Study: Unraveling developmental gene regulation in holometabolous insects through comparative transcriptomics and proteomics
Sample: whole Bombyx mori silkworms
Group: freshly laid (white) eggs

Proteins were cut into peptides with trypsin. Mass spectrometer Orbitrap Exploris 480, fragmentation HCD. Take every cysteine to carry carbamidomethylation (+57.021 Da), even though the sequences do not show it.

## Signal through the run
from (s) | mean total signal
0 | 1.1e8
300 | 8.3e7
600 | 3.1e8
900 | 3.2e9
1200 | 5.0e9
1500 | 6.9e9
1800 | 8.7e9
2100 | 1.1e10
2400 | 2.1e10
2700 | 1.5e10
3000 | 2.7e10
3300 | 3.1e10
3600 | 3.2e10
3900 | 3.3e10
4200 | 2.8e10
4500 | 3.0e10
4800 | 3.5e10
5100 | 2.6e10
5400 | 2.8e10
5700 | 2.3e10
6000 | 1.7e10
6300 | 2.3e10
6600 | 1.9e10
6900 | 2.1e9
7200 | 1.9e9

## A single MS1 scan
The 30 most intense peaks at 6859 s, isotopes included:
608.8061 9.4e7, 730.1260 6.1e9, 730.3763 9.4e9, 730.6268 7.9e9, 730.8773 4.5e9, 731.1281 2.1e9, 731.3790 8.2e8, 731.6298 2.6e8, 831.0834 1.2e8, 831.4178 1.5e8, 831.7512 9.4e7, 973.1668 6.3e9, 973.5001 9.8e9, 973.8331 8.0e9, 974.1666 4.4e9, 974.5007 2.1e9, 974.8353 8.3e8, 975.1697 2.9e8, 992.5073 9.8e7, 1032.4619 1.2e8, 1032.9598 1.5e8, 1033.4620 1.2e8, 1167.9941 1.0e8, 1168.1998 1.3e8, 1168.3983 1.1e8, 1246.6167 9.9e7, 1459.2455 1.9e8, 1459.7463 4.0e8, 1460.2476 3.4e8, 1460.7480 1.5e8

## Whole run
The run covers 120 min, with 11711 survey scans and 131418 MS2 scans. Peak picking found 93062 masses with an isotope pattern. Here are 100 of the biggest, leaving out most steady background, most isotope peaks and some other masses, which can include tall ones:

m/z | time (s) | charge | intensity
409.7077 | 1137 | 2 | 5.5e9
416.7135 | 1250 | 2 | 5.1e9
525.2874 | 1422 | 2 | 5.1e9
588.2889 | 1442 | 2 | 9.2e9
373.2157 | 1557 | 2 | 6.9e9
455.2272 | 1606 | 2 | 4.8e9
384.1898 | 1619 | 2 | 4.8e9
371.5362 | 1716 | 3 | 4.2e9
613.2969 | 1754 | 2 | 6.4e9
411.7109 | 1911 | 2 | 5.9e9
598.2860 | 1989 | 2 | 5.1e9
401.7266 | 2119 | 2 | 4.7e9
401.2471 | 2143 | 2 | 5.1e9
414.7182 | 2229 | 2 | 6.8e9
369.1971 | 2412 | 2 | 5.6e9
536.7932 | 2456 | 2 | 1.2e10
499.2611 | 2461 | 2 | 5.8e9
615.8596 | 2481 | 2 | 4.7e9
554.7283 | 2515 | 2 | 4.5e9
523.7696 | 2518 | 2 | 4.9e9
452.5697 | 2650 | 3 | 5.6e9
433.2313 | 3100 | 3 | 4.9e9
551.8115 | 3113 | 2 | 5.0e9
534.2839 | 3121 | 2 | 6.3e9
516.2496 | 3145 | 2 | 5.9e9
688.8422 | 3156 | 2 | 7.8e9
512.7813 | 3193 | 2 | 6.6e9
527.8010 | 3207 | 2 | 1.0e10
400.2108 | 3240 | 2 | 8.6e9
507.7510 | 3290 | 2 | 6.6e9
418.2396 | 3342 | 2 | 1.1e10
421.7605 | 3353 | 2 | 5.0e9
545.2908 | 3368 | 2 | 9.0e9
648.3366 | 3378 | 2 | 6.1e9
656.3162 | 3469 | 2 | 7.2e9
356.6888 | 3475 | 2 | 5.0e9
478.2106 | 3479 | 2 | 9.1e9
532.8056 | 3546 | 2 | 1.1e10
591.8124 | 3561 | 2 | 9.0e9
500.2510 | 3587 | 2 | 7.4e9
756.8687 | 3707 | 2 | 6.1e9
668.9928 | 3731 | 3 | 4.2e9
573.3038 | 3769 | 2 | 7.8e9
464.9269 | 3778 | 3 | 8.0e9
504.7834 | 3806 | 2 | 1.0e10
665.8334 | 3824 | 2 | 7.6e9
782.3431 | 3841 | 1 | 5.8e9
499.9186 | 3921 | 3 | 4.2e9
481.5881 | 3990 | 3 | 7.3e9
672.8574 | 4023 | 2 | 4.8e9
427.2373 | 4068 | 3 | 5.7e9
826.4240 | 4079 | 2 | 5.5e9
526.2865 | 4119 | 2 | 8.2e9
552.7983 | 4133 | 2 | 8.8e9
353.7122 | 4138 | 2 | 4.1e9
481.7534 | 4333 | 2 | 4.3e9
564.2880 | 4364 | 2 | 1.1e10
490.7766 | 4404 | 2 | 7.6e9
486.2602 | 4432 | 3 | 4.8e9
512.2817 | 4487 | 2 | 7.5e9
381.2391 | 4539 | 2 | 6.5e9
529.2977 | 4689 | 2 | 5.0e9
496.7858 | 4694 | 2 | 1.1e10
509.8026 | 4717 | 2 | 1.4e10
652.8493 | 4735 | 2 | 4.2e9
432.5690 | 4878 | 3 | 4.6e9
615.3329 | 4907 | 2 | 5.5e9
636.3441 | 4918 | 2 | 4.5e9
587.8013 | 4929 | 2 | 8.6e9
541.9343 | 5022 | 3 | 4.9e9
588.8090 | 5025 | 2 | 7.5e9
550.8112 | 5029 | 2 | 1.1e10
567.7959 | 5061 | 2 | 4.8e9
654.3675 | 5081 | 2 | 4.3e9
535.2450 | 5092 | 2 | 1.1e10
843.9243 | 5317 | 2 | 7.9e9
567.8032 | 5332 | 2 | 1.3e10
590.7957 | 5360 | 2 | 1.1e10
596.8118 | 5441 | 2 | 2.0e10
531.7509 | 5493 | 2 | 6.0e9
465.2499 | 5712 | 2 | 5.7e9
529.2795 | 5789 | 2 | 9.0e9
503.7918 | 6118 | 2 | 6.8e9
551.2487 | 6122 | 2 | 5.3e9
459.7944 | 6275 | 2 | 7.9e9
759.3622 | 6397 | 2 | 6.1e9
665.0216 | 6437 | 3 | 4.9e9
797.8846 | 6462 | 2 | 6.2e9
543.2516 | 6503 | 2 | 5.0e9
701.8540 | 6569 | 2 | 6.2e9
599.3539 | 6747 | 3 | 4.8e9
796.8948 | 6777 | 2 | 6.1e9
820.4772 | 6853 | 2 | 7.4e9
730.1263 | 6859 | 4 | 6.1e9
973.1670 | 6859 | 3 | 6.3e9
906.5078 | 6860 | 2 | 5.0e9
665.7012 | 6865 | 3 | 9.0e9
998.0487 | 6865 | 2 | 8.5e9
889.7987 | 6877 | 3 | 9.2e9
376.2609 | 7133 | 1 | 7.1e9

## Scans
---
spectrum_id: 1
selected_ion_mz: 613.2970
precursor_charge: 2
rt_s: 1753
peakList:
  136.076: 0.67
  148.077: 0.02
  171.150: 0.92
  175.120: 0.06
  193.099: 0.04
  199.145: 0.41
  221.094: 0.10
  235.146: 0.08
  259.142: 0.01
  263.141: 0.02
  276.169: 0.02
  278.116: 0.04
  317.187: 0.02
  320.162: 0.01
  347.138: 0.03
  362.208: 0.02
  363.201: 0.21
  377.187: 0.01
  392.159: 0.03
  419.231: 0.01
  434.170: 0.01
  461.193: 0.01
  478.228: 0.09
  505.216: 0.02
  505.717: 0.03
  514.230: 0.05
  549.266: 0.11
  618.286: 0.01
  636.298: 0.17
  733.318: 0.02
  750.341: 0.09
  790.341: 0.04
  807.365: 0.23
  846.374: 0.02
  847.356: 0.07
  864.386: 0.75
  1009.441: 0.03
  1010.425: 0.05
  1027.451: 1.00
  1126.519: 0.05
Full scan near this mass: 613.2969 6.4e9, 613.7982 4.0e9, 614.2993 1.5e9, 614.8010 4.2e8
Candidate peptides:
1. VVYGGNSADSTR - almost certain
Source protein: Low molecular mass lipoprotein PBMHP-12 (P09335)
Fragment assignments: 175.120 = y1+ | 276.169 = y2+ | 363.201 = y3+ | 478.228 = y4+ | 549.266 = y5+ | 636.298 = y6+ | 750.341 = y7+ | 807.365 = y8+ | 864.386 = y9+ | 1027.451 = y10+ | 514.230 = y10++ | 1126.519 = y11+ | 199.145 = b2+ | 362.208 = b3+ | 419.231 = b4+ | 259.142 = y2-NH3+ | 618.286 = y6-H2O+ | 733.318 = y7-NH3+ | 790.341 = y8-NH3+ | 847.356 = y9-NH3+ | 1009.441 = y10-H2O+ | 1010.425 = y10-NH3+ | 505.717 = y10-NH3++ | 846.374 = b9-NH3+ | 171.150 = a2+ | 193.099 = int(YG-CO) | 221.094 = int(YG) | 235.146 = int(VY-CO) | 263.141 = int(VY) | 278.116 = int(YGG) | 320.162 = int(VYG) | 377.187 = int(VYGG) | 392.159 = int(YGGN) | 136.076 = immonium Y

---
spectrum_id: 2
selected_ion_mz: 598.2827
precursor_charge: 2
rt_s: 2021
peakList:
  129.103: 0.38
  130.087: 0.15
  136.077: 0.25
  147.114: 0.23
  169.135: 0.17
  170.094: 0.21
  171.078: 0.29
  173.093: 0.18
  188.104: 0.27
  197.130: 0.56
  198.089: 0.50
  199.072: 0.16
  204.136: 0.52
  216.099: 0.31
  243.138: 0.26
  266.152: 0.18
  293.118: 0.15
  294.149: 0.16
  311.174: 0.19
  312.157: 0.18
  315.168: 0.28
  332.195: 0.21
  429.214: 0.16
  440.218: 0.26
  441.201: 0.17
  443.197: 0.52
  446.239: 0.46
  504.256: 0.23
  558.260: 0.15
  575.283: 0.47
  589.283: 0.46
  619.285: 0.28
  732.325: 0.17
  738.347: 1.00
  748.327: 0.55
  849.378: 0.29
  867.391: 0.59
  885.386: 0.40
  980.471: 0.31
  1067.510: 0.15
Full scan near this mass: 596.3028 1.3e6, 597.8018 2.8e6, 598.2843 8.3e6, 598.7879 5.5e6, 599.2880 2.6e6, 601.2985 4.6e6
Candidate peptides:
1. QSLEYENQGK - highly likely
Source protein: Low molecular mass lipoprotein 4 (LP4, Q00801) (or a close relative)
Fragment assignments: 147.114 = y1+ | 204.136 = y2+ | 332.195 = y3+ | 446.239 = y4+ | 575.283 = y5+ | 738.347 = y6+ | 867.391 = y7+ | 980.471 = y8+ | 1067.510 = y9+ | 216.099 = b2+ | 129.103 = y1-H2O+ | 130.087 = y1-NH3+ | 315.168 = y3-NH3+ | 429.214 = y4-NH3+ | 558.260 = y5-NH3+ | 849.378 = y7-H2O+ | 198.089 = b2-H2O+ | 199.072 = b2-NH3+ | 311.174 = b3-H2O+ | 312.157 = b3-NH3+ | 440.218 = b4-H2O+ | 441.201 = b4-NH3+ | 732.325 = b6-H2O+ | 188.104 = a2+ | 589.283 = prec-H2O++ | 243.138 = int(LE) | 293.118 = int(EY) | 136.077 = immonium Y

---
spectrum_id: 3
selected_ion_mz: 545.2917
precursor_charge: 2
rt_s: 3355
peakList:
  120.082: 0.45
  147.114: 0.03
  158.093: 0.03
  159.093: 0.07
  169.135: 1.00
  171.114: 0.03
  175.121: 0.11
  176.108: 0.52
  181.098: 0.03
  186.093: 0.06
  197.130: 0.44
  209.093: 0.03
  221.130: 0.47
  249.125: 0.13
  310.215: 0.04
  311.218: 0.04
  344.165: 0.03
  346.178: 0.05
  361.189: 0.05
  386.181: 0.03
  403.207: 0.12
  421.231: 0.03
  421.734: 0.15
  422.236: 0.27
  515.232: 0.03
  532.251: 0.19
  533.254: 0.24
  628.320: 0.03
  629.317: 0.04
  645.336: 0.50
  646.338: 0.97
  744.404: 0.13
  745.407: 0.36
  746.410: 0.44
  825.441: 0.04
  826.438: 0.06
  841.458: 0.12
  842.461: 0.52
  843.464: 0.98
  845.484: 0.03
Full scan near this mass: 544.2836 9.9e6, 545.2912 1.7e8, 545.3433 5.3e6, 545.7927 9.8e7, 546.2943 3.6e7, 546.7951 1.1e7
Candidate peptides:
1. FTPVLENNR - almost certain
Source protein: Low molecular mass lipoprotein PBMHP-6 (P09334)
Fragment assignments: 175.121 = y1+ | 403.207 = y3+ | 532.251 = y4+ | 645.336 = y5+ | 744.404 = y6+ | 841.458 = y7+ | 421.231 = y7++ | 249.125 = b2+ | 346.178 = b3+ | 158.093 = y1-NH3+ | 386.181 = y3-NH3+ | 221.130 = a2+ | 310.215 = int(PVL) | 120.082 = immonium F

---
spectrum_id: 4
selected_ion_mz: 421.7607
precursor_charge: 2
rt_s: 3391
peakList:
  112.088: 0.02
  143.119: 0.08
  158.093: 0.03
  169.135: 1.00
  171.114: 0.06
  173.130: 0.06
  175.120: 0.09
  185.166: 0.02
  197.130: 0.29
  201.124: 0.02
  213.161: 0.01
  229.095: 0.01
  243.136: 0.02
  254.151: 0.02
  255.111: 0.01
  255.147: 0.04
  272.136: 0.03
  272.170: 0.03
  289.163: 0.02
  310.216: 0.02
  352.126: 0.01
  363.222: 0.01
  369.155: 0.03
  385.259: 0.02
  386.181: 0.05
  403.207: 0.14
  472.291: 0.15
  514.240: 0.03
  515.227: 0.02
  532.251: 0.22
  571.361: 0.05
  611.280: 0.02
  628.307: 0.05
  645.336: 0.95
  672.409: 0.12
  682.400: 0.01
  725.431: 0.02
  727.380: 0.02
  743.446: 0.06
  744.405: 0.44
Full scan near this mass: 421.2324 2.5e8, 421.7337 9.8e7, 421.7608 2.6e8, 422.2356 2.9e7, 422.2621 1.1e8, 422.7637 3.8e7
Candidate peptides:
1. VATVSLPR - almost certain
Source protein: Trypsin (P00761, Sus scrofa), a common contaminant
Fragment assignments: 175.120 = y1+ | 272.170 = y2+ | 385.259 = y3+ | 472.291 = y4+ | 571.361 = y5+ | 672.409 = y6+ | 743.446 = y7+ | 171.114 = b2+ | 158.093 = y1-NH3+ | 255.147 = y2-NH3+ | 725.431 = y7-H2O+ | 363.222 = y7-H2O++ | 254.151 = b3-H2O+ | 143.119 = a2+ | 112.088 = immonium R-NH3

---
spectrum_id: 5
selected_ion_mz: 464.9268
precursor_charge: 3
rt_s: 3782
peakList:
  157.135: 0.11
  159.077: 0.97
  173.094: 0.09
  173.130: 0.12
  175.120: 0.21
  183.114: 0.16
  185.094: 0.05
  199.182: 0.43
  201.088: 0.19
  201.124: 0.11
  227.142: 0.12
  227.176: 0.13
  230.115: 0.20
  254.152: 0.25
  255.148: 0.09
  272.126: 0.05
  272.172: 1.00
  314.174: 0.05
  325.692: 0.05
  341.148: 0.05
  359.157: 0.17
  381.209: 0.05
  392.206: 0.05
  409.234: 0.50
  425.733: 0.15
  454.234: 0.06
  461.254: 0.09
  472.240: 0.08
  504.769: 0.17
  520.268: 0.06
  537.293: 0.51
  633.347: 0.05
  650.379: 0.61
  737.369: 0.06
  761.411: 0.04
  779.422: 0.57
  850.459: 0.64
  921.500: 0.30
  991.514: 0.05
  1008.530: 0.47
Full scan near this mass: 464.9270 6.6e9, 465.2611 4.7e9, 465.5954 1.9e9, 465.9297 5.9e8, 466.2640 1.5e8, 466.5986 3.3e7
Candidate peptides:
1. SAILSAAELQHPR - almost certain
Source protein: Vitellogenin (VG, Q27309)
Fragment assignments: 175.120 = y1+ | 272.172 = y2+ | 409.234 = y3+ | 537.293 = y4+ | 650.379 = y5+ | 325.692 = y5++ | 779.422 = y6+ | 850.459 = y7+ | 425.733 = y7++ | 921.500 = y8+ | 461.254 = y8++ | 1008.530 = y9+ | 504.769 = y9++ | 159.077 = b2+ | 255.148 = y2-NH3+ | 392.206 = y3-NH3+ | 520.268 = y4-NH3+ | 633.347 = y5-NH3+ | 761.411 = y6-H2O+ | 381.209 = y6-H2O++ | 254.152 = b3-H2O+ | 173.094 = int(AE-CO) | 173.130 = int(LS-CO) | 183.114 = int(LS-H2O) | 199.182 = int(IL-CO) | 201.088 = int(AE) | 201.124 = int(LS) | 227.176 = int(IL) | 230.115 = int(SAA) | 272.126 = int(AAE) | 314.174 = int(AEL) | 359.157 = int(SAAE)

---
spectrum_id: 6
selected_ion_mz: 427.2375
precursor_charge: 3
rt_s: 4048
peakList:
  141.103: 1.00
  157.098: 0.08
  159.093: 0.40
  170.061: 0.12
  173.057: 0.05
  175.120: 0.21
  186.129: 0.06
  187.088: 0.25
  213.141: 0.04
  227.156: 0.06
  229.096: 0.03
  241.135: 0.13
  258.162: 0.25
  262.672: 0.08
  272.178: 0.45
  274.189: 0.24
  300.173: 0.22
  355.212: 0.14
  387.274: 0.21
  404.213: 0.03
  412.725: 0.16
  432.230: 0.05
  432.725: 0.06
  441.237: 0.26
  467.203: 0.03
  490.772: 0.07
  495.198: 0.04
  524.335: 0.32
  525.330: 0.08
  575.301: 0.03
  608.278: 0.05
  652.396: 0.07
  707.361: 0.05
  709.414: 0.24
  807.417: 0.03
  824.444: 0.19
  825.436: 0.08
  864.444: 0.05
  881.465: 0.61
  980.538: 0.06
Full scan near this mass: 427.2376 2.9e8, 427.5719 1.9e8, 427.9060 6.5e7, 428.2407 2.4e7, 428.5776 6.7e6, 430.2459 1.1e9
Candidate peptides:
1. LWVGNGEHIVR - almost certain
Source protein: Uncharacterized protein (A0A8R1WFA7)
Fragment assignments: 175.120 = y1+ | 274.189 = y2+ | 387.274 = y3+ | 524.335 = y4+ | 262.672 = y4++ | 824.444 = y7+ | 412.725 = y7++ | 881.465 = y8+ | 441.237 = y8++ | 980.538 = y9+ | 490.772 = y9++ | 300.173 = b2+ | 807.417 = y7-NH3+ | 404.213 = y7-NH3++ | 864.444 = y8-NH3+ | 432.230 = y8-H2O++ | 432.725 = y8-NH3++ | 575.301 = y10-NH3++ | 272.178 = a2+ | 157.098 = int(VG) | 229.096 = int(GNG) | 159.093 = immonium W

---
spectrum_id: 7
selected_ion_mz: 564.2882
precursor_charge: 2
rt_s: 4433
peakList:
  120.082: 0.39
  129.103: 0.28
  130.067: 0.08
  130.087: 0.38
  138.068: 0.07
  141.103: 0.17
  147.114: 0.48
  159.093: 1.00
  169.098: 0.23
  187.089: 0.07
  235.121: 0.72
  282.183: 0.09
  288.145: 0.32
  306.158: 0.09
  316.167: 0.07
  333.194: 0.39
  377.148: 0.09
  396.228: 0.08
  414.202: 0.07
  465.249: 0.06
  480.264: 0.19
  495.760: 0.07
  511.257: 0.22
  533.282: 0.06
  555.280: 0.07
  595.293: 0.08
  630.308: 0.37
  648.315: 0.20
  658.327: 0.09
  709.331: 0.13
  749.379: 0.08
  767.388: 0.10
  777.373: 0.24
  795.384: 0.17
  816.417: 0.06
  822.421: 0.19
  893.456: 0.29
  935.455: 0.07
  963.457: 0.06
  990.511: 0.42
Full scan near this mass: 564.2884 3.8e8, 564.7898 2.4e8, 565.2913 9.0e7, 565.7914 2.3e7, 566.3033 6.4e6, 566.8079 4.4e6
Candidate peptides:
1. HPALNDFWK - almost certain
Source protein: Egg-specific protein (693022, Q17219)
Fragment assignments: 147.114 = y1+ | 333.194 = y2+ | 480.264 = y3+ | 595.293 = y4+ | 709.331 = y5+ | 822.421 = y6+ | 893.456 = y7+ | 990.511 = y8+ | 495.760 = y8++ | 235.121 = b2+ | 306.158 = b3+ | 533.282 = b5+ | 648.315 = b6+ | 795.384 = b7+ | 129.103 = y1-H2O+ | 130.087 = y1-NH3+ | 316.167 = y2-NH3+ | 288.145 = b3-H2O+ | 630.308 = b6-H2O+ | 777.373 = b7-H2O+ | 963.457 = b8-H2O+ | 767.388 = a7+ | 555.280 = prec-H2O++ | 141.103 = int(PA-CO) | 169.098 = int(PA) | 282.183 = int(PAL) | 377.148 = int(NDF) | 396.228 = int(PALN) | 414.202 = int(ALND) | 511.257 = int(PALND) | 658.327 = int(PALNDF) | 120.082 = immonium F | 159.093 = immonium W

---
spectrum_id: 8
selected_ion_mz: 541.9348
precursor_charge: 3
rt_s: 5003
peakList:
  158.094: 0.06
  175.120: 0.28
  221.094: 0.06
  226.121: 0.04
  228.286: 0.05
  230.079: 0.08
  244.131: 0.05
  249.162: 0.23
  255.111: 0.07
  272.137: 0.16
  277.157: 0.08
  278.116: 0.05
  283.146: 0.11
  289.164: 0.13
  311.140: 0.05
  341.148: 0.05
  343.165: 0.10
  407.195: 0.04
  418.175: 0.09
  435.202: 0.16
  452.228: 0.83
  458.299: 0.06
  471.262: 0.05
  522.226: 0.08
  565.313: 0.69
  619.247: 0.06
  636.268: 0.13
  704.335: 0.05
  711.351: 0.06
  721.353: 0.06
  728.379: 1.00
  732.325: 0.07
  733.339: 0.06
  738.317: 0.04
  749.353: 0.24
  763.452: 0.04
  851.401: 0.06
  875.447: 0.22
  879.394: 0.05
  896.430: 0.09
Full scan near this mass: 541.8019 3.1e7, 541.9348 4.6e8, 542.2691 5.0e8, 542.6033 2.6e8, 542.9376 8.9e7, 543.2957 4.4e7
Candidate peptides:
1. YDKDNLFYIYNR - almost certain
Source protein: a variant or close relative of Low molecular mass lipoprotein 3 (LP3, Q00802)
Fragment assignments: 175.120 = y1+ | 289.164 = y2+ | 452.228 = y3+ | 565.313 = y4+ | 728.379 = y5+ | 875.447 = y6+ | 407.195 = b3+ | 522.226 = b4+ | 636.268 = b5+ | 749.353 = b6+ | 896.430 = b7+ | 158.094 = y1-NH3+ | 272.137 = y2-NH3+ | 435.202 = y3-NH3+ | 711.351 = y5-NH3+ | 619.247 = b5-NH3+ | 732.325 = b6-NH3+ | 879.394 = b7-NH3+ | 721.353 = a6+ | 230.079 = int(DN) | 244.131 = int(DK) | 249.162 = int(YI-CO) | 277.157 = int(YI) | 278.116 = int(YN) | 283.146 = int(FY-CO) | 311.140 = int(FY) | 343.165 = int(DNL) | 471.262 = int(KDNL)

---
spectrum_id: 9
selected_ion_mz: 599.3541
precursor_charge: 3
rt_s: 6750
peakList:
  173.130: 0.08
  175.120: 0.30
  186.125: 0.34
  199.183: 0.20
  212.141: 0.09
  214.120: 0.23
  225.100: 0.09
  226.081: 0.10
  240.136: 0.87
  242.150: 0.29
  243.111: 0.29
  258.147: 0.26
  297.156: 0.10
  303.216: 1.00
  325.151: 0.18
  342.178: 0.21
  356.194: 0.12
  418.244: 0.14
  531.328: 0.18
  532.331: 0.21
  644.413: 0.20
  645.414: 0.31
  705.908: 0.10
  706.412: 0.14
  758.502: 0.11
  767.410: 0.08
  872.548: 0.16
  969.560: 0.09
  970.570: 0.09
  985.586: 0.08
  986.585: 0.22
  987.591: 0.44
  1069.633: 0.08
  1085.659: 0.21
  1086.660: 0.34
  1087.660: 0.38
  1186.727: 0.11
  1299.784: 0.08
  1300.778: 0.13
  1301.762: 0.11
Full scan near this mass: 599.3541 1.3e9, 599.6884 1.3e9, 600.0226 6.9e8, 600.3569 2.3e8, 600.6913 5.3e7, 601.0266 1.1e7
Candidate peptides:
1. GSIIQNVVNNLIIDKR - highly likely
Source protein: Low molecular mass lipoprotein PBMHPC-23 (P09338)
Fragment assignments: 175.120 = y1+ | 303.216 = y2+ | 418.244 = y3+ | 531.328 = y4+ | 644.413 = y5+ | 985.586 = y8+ | 258.147 = b3+ | 240.136 = b3-H2O+ | 342.178 = int(QNV) | 356.194 = int(IQN)

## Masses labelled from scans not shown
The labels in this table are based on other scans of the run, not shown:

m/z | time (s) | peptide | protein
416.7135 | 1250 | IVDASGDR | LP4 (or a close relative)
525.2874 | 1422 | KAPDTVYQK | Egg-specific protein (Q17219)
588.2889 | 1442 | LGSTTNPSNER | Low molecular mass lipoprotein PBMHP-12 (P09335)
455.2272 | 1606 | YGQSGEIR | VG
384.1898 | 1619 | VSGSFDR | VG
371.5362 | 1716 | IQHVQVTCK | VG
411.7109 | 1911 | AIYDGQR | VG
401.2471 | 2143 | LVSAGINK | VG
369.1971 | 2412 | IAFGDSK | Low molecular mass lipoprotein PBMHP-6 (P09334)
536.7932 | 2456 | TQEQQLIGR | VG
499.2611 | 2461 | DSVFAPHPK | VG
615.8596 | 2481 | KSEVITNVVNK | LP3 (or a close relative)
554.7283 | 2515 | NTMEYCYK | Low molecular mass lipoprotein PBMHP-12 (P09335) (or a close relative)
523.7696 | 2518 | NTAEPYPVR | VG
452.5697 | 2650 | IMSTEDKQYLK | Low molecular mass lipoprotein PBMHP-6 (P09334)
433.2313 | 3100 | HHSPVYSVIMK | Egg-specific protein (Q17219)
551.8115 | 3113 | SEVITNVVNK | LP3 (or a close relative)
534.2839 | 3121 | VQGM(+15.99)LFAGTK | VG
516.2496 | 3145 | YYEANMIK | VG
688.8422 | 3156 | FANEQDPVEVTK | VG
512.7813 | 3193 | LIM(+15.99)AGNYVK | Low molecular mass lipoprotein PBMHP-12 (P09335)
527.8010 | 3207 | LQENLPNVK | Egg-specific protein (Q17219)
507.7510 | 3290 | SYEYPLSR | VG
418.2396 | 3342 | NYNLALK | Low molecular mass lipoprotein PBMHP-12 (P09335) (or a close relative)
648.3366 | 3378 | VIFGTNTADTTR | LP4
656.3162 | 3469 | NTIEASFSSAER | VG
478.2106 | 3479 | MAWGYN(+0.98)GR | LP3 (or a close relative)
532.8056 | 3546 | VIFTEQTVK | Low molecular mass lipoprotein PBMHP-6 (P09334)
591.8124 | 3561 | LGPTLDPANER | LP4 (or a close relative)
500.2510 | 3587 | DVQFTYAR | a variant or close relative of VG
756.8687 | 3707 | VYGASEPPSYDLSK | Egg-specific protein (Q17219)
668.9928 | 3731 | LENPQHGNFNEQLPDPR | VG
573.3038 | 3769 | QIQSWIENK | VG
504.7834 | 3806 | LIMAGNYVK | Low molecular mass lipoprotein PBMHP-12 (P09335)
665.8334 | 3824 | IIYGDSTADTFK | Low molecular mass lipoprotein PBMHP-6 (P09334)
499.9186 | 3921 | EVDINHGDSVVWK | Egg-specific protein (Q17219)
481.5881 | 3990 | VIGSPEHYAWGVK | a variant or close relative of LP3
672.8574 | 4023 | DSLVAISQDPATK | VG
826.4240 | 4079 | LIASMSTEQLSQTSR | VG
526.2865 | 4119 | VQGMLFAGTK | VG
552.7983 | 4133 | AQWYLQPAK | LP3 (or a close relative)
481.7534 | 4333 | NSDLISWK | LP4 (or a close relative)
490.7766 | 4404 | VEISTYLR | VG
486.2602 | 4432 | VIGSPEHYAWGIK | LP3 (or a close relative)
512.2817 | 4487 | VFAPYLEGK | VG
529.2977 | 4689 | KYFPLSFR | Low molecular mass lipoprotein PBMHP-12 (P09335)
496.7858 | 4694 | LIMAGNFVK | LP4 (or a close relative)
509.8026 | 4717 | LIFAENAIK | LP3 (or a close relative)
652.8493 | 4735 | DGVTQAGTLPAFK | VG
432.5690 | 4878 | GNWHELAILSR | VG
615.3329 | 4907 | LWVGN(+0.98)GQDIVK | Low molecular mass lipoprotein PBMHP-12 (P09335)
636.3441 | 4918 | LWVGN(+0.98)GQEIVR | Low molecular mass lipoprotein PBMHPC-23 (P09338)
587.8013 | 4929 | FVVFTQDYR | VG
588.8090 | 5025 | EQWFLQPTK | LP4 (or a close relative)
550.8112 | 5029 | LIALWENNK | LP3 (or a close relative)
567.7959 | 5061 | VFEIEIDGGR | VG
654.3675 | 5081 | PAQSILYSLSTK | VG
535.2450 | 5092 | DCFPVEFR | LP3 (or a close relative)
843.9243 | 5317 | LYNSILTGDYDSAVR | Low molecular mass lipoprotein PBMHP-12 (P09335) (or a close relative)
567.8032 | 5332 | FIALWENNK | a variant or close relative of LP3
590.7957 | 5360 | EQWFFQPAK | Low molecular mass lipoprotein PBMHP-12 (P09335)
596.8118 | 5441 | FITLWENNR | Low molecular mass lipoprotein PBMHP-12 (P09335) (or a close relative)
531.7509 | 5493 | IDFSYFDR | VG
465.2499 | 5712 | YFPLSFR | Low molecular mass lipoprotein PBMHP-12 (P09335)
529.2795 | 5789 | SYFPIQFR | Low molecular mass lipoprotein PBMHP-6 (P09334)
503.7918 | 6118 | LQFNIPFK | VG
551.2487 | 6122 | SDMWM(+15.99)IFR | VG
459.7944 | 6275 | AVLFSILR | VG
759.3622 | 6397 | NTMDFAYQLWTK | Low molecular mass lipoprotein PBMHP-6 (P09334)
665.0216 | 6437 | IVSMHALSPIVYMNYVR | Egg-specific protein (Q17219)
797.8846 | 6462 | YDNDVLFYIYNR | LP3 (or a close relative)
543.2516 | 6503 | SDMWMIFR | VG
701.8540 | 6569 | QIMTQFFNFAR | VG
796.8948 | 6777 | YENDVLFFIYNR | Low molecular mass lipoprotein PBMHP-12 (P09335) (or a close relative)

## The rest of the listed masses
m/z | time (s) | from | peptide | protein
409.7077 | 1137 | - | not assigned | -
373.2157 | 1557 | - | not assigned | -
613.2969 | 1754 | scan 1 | VVYGGNSADSTR | Low molecular mass lipoprotein PBMHP-12 (P09335)
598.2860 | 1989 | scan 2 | QSLEYENQGK | LP4 (or a close relative)
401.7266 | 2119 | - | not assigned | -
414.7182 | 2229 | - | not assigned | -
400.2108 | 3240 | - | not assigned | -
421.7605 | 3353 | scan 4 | VATVSLPR | Trypsin (P00761) of Sus scrofa, a contaminant
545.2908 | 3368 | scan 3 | FTPVLENNR | Low molecular mass lipoprotein PBMHP-6 (P09334)
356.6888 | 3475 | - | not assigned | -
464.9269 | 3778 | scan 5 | SAILSAAELQHPR | VG
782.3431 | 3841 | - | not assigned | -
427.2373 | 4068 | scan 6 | LWVGNGEHIVR | Uncharacterized protein (A0A8R1WFA7)
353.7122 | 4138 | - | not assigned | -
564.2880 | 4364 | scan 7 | HPALNDFWK | Egg-specific protein (Q17219)
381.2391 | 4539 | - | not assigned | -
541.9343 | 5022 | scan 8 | YDKDNLFYIYNR | a variant or close relative of LP3
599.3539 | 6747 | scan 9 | GSIIQNVVNNLIIDKR | Low molecular mass lipoprotein PBMHPC-23 (P09338)
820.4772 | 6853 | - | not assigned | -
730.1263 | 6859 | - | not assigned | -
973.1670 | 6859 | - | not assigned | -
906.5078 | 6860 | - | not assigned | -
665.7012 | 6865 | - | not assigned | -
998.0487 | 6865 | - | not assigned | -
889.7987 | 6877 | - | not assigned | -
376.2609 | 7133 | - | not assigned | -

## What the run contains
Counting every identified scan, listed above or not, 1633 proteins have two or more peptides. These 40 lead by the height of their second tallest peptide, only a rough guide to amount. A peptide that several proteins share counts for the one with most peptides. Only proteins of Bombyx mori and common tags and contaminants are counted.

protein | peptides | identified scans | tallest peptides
Low molecular mass lipoprotein 3 (LP3, Q00802) | 188 | 1944 | 1.4e10 1.3e10 1.1e10
Low molecular mass lipoprotein PBMHP-12 (P09335) | 154 | 1352 | 2.0e10 1.1e10 1.1e10
Egg-specific protein (693022, Q17219) | 268 | 2578 | 1.1e10 1.0e10 6.1e9
Low molecular mass lipoprotein PBMHP-6 (P09334) | 99 | 987 | 1.1e10 9.0e9 9.0e9
Low molecular mass lipoprotein 4 (LP4, Q00801) | 65 | 602 | 1.1e10 9.0e9 7.5e9
Vitellogenin (VG, Q27309) | 715 | 5550 | 1.2e10 8.6e9 8.2e9
Low molecular mass lipoprotein PBMHPC-23 (P09338) | 32 | 258 | 4.8e9 4.5e9 3.5e9
Uncharacterized protein (A0A8R1WFA7) | 13 | 124 | 5.7e9 2.8e9 2.2e8
Apolipophorins (A0A8R2AKU9) | 460 | 1757 | 2.5e9 2.3e9 2.3e9
Trypsin (P00761, Sus scrofa), a common contaminant | 8 | 31 | 5.0e9 1.7e9 6.2e7
Heat shock protein hsp20.4 (Hsp20.4, Q9GSB6) | 43 | 173 | 3.1e9 1.5e9 1.0e9
Heat shock protein hsp 19.9 (Hsp19.9, Q5R1P7) | 16 | 83 | 1.4e9 1.2e9 1.1e9
Heat shock protein 83 (Hsp83, Q9BLC5) | 57 | 168 | 1.9e9 1.1e9 5.7e8
Elongation factor 1-alpha (P29520) | 36 | 116 | 1.4e9 1.0e9 6.4e8
Fibroinase (Q6T9Z7) | 25 | 93 | 1.2e9 9.3e8 6.7e8
Actin, cytoplasmic A4 (A4, P84183) | 34 | 115 | 9.4e8 9.0e8 8.4e8
Cuticle protein (A0A8R2R2C0) | 18 | 53 | 1.6e9 7.5e8 3.8e8
OV-16 antigen (A0A8R2AGK3) | 14 | 27 | 6.4e8 6.2e8 4.4e8
30K protein 8 (100146102, H9J4M4) | 31 | 104 | 8.0e8 5.9e8 5.9e8
SHSP domain-containing protein (A0A8R2LV58) | 13 | 27 | 1.8e9 5.9e8 4.4e8
Heat shock 70 kDa protein cognate 4 (BmHSC70-4, Q8N0P2) | 43 | 136 | 7.8e8 5.7e8 4.3e8
Glyceraldehyde-3-phosphate dehydrogenase (BmGAPDH, Q1EPM0) | 38 | 103 | 7.5e8 5.7e8 5.7e8
arginine kinase (AK, K4PWX1) | 35 | 71 | 8.3e8 5.7e8 5.1e8
Tubulin alpha chain (P52273) | 27 | 72 | 7.8e8 5.6e8 2.7e8
Enolase (100037426, A1YQ87) | 41 | 99 | 6.4e8 5.4e8 4.4e8
30K protein 3 (H9B436) | 21 | 58 | 1.0e9 5.2e8 5.0e8
Transferrin (692564, O97158) | 56 | 151 | 6.2e8 5.1e8 4.9e8
Keratin, type II cytoskeletal 1 (KRT1, P04264, Homo sapiens), a common contaminant | 40 | 112 | 5.9e8 5.1e8 3.8e8
Fatty acid-binding protein, muscle (BmFABP1, Q2QEH2) | 18 | 67 | 8.2e8 5.0e8 3.3e8
Perilipin (692833, Q2F665) | 31 | 66 | 4.8e8 4.7e8 2.5e8
Serine protease nudel (692672, A0A8R2C6P3) | 91 | 206 | 4.8e8 4.6e8 4.1e8
folate gamma-glutamyl hydrolase (A0A8R2R0W1) | 19 | 40 | 4.9e8 4.5e8 2.9e8
Chorion class B (BmCho-80, A0A0K2S333) | 11 | 22 | 1.3e9 4.5e8 3.3e8
Mitochondrial aldehyde dehydrogenase (692889, Q2F5Y9) | 34 | 77 | 5.0e8 4.4e8 3.8e8
Insulin-related peptide binding protein (733013, Q1HPN0) | 11 | 32 | 4.8e8 4.2e8 1.5e8
Heat shock protein hsp20.1 (Hsp20.1, Q5R1P6) | 19 | 40 | 5.0e8 4.0e8 2.4e8
Polyubiquitin (UBI3, Q9XXZ6) | 7 | 31 | 6.1e8 4.0e8 1.4e8
SHSP domain-containing protein (101736652, A0A8R1WFA8) | 25 | 79 | 5.6e8 3.8e8 3.4e8
SHSP domain-containing protein (101741436, A0A8R1XGB9) | 20 | 57 | 6.5e8 3.8e8 1.4e8
Keratin, type I cytoskeletal 9 (KRT9, P35527, Homo sapiens), a common contaminant | 25 | 52 | 1.3e9 3.8e8 3.0e8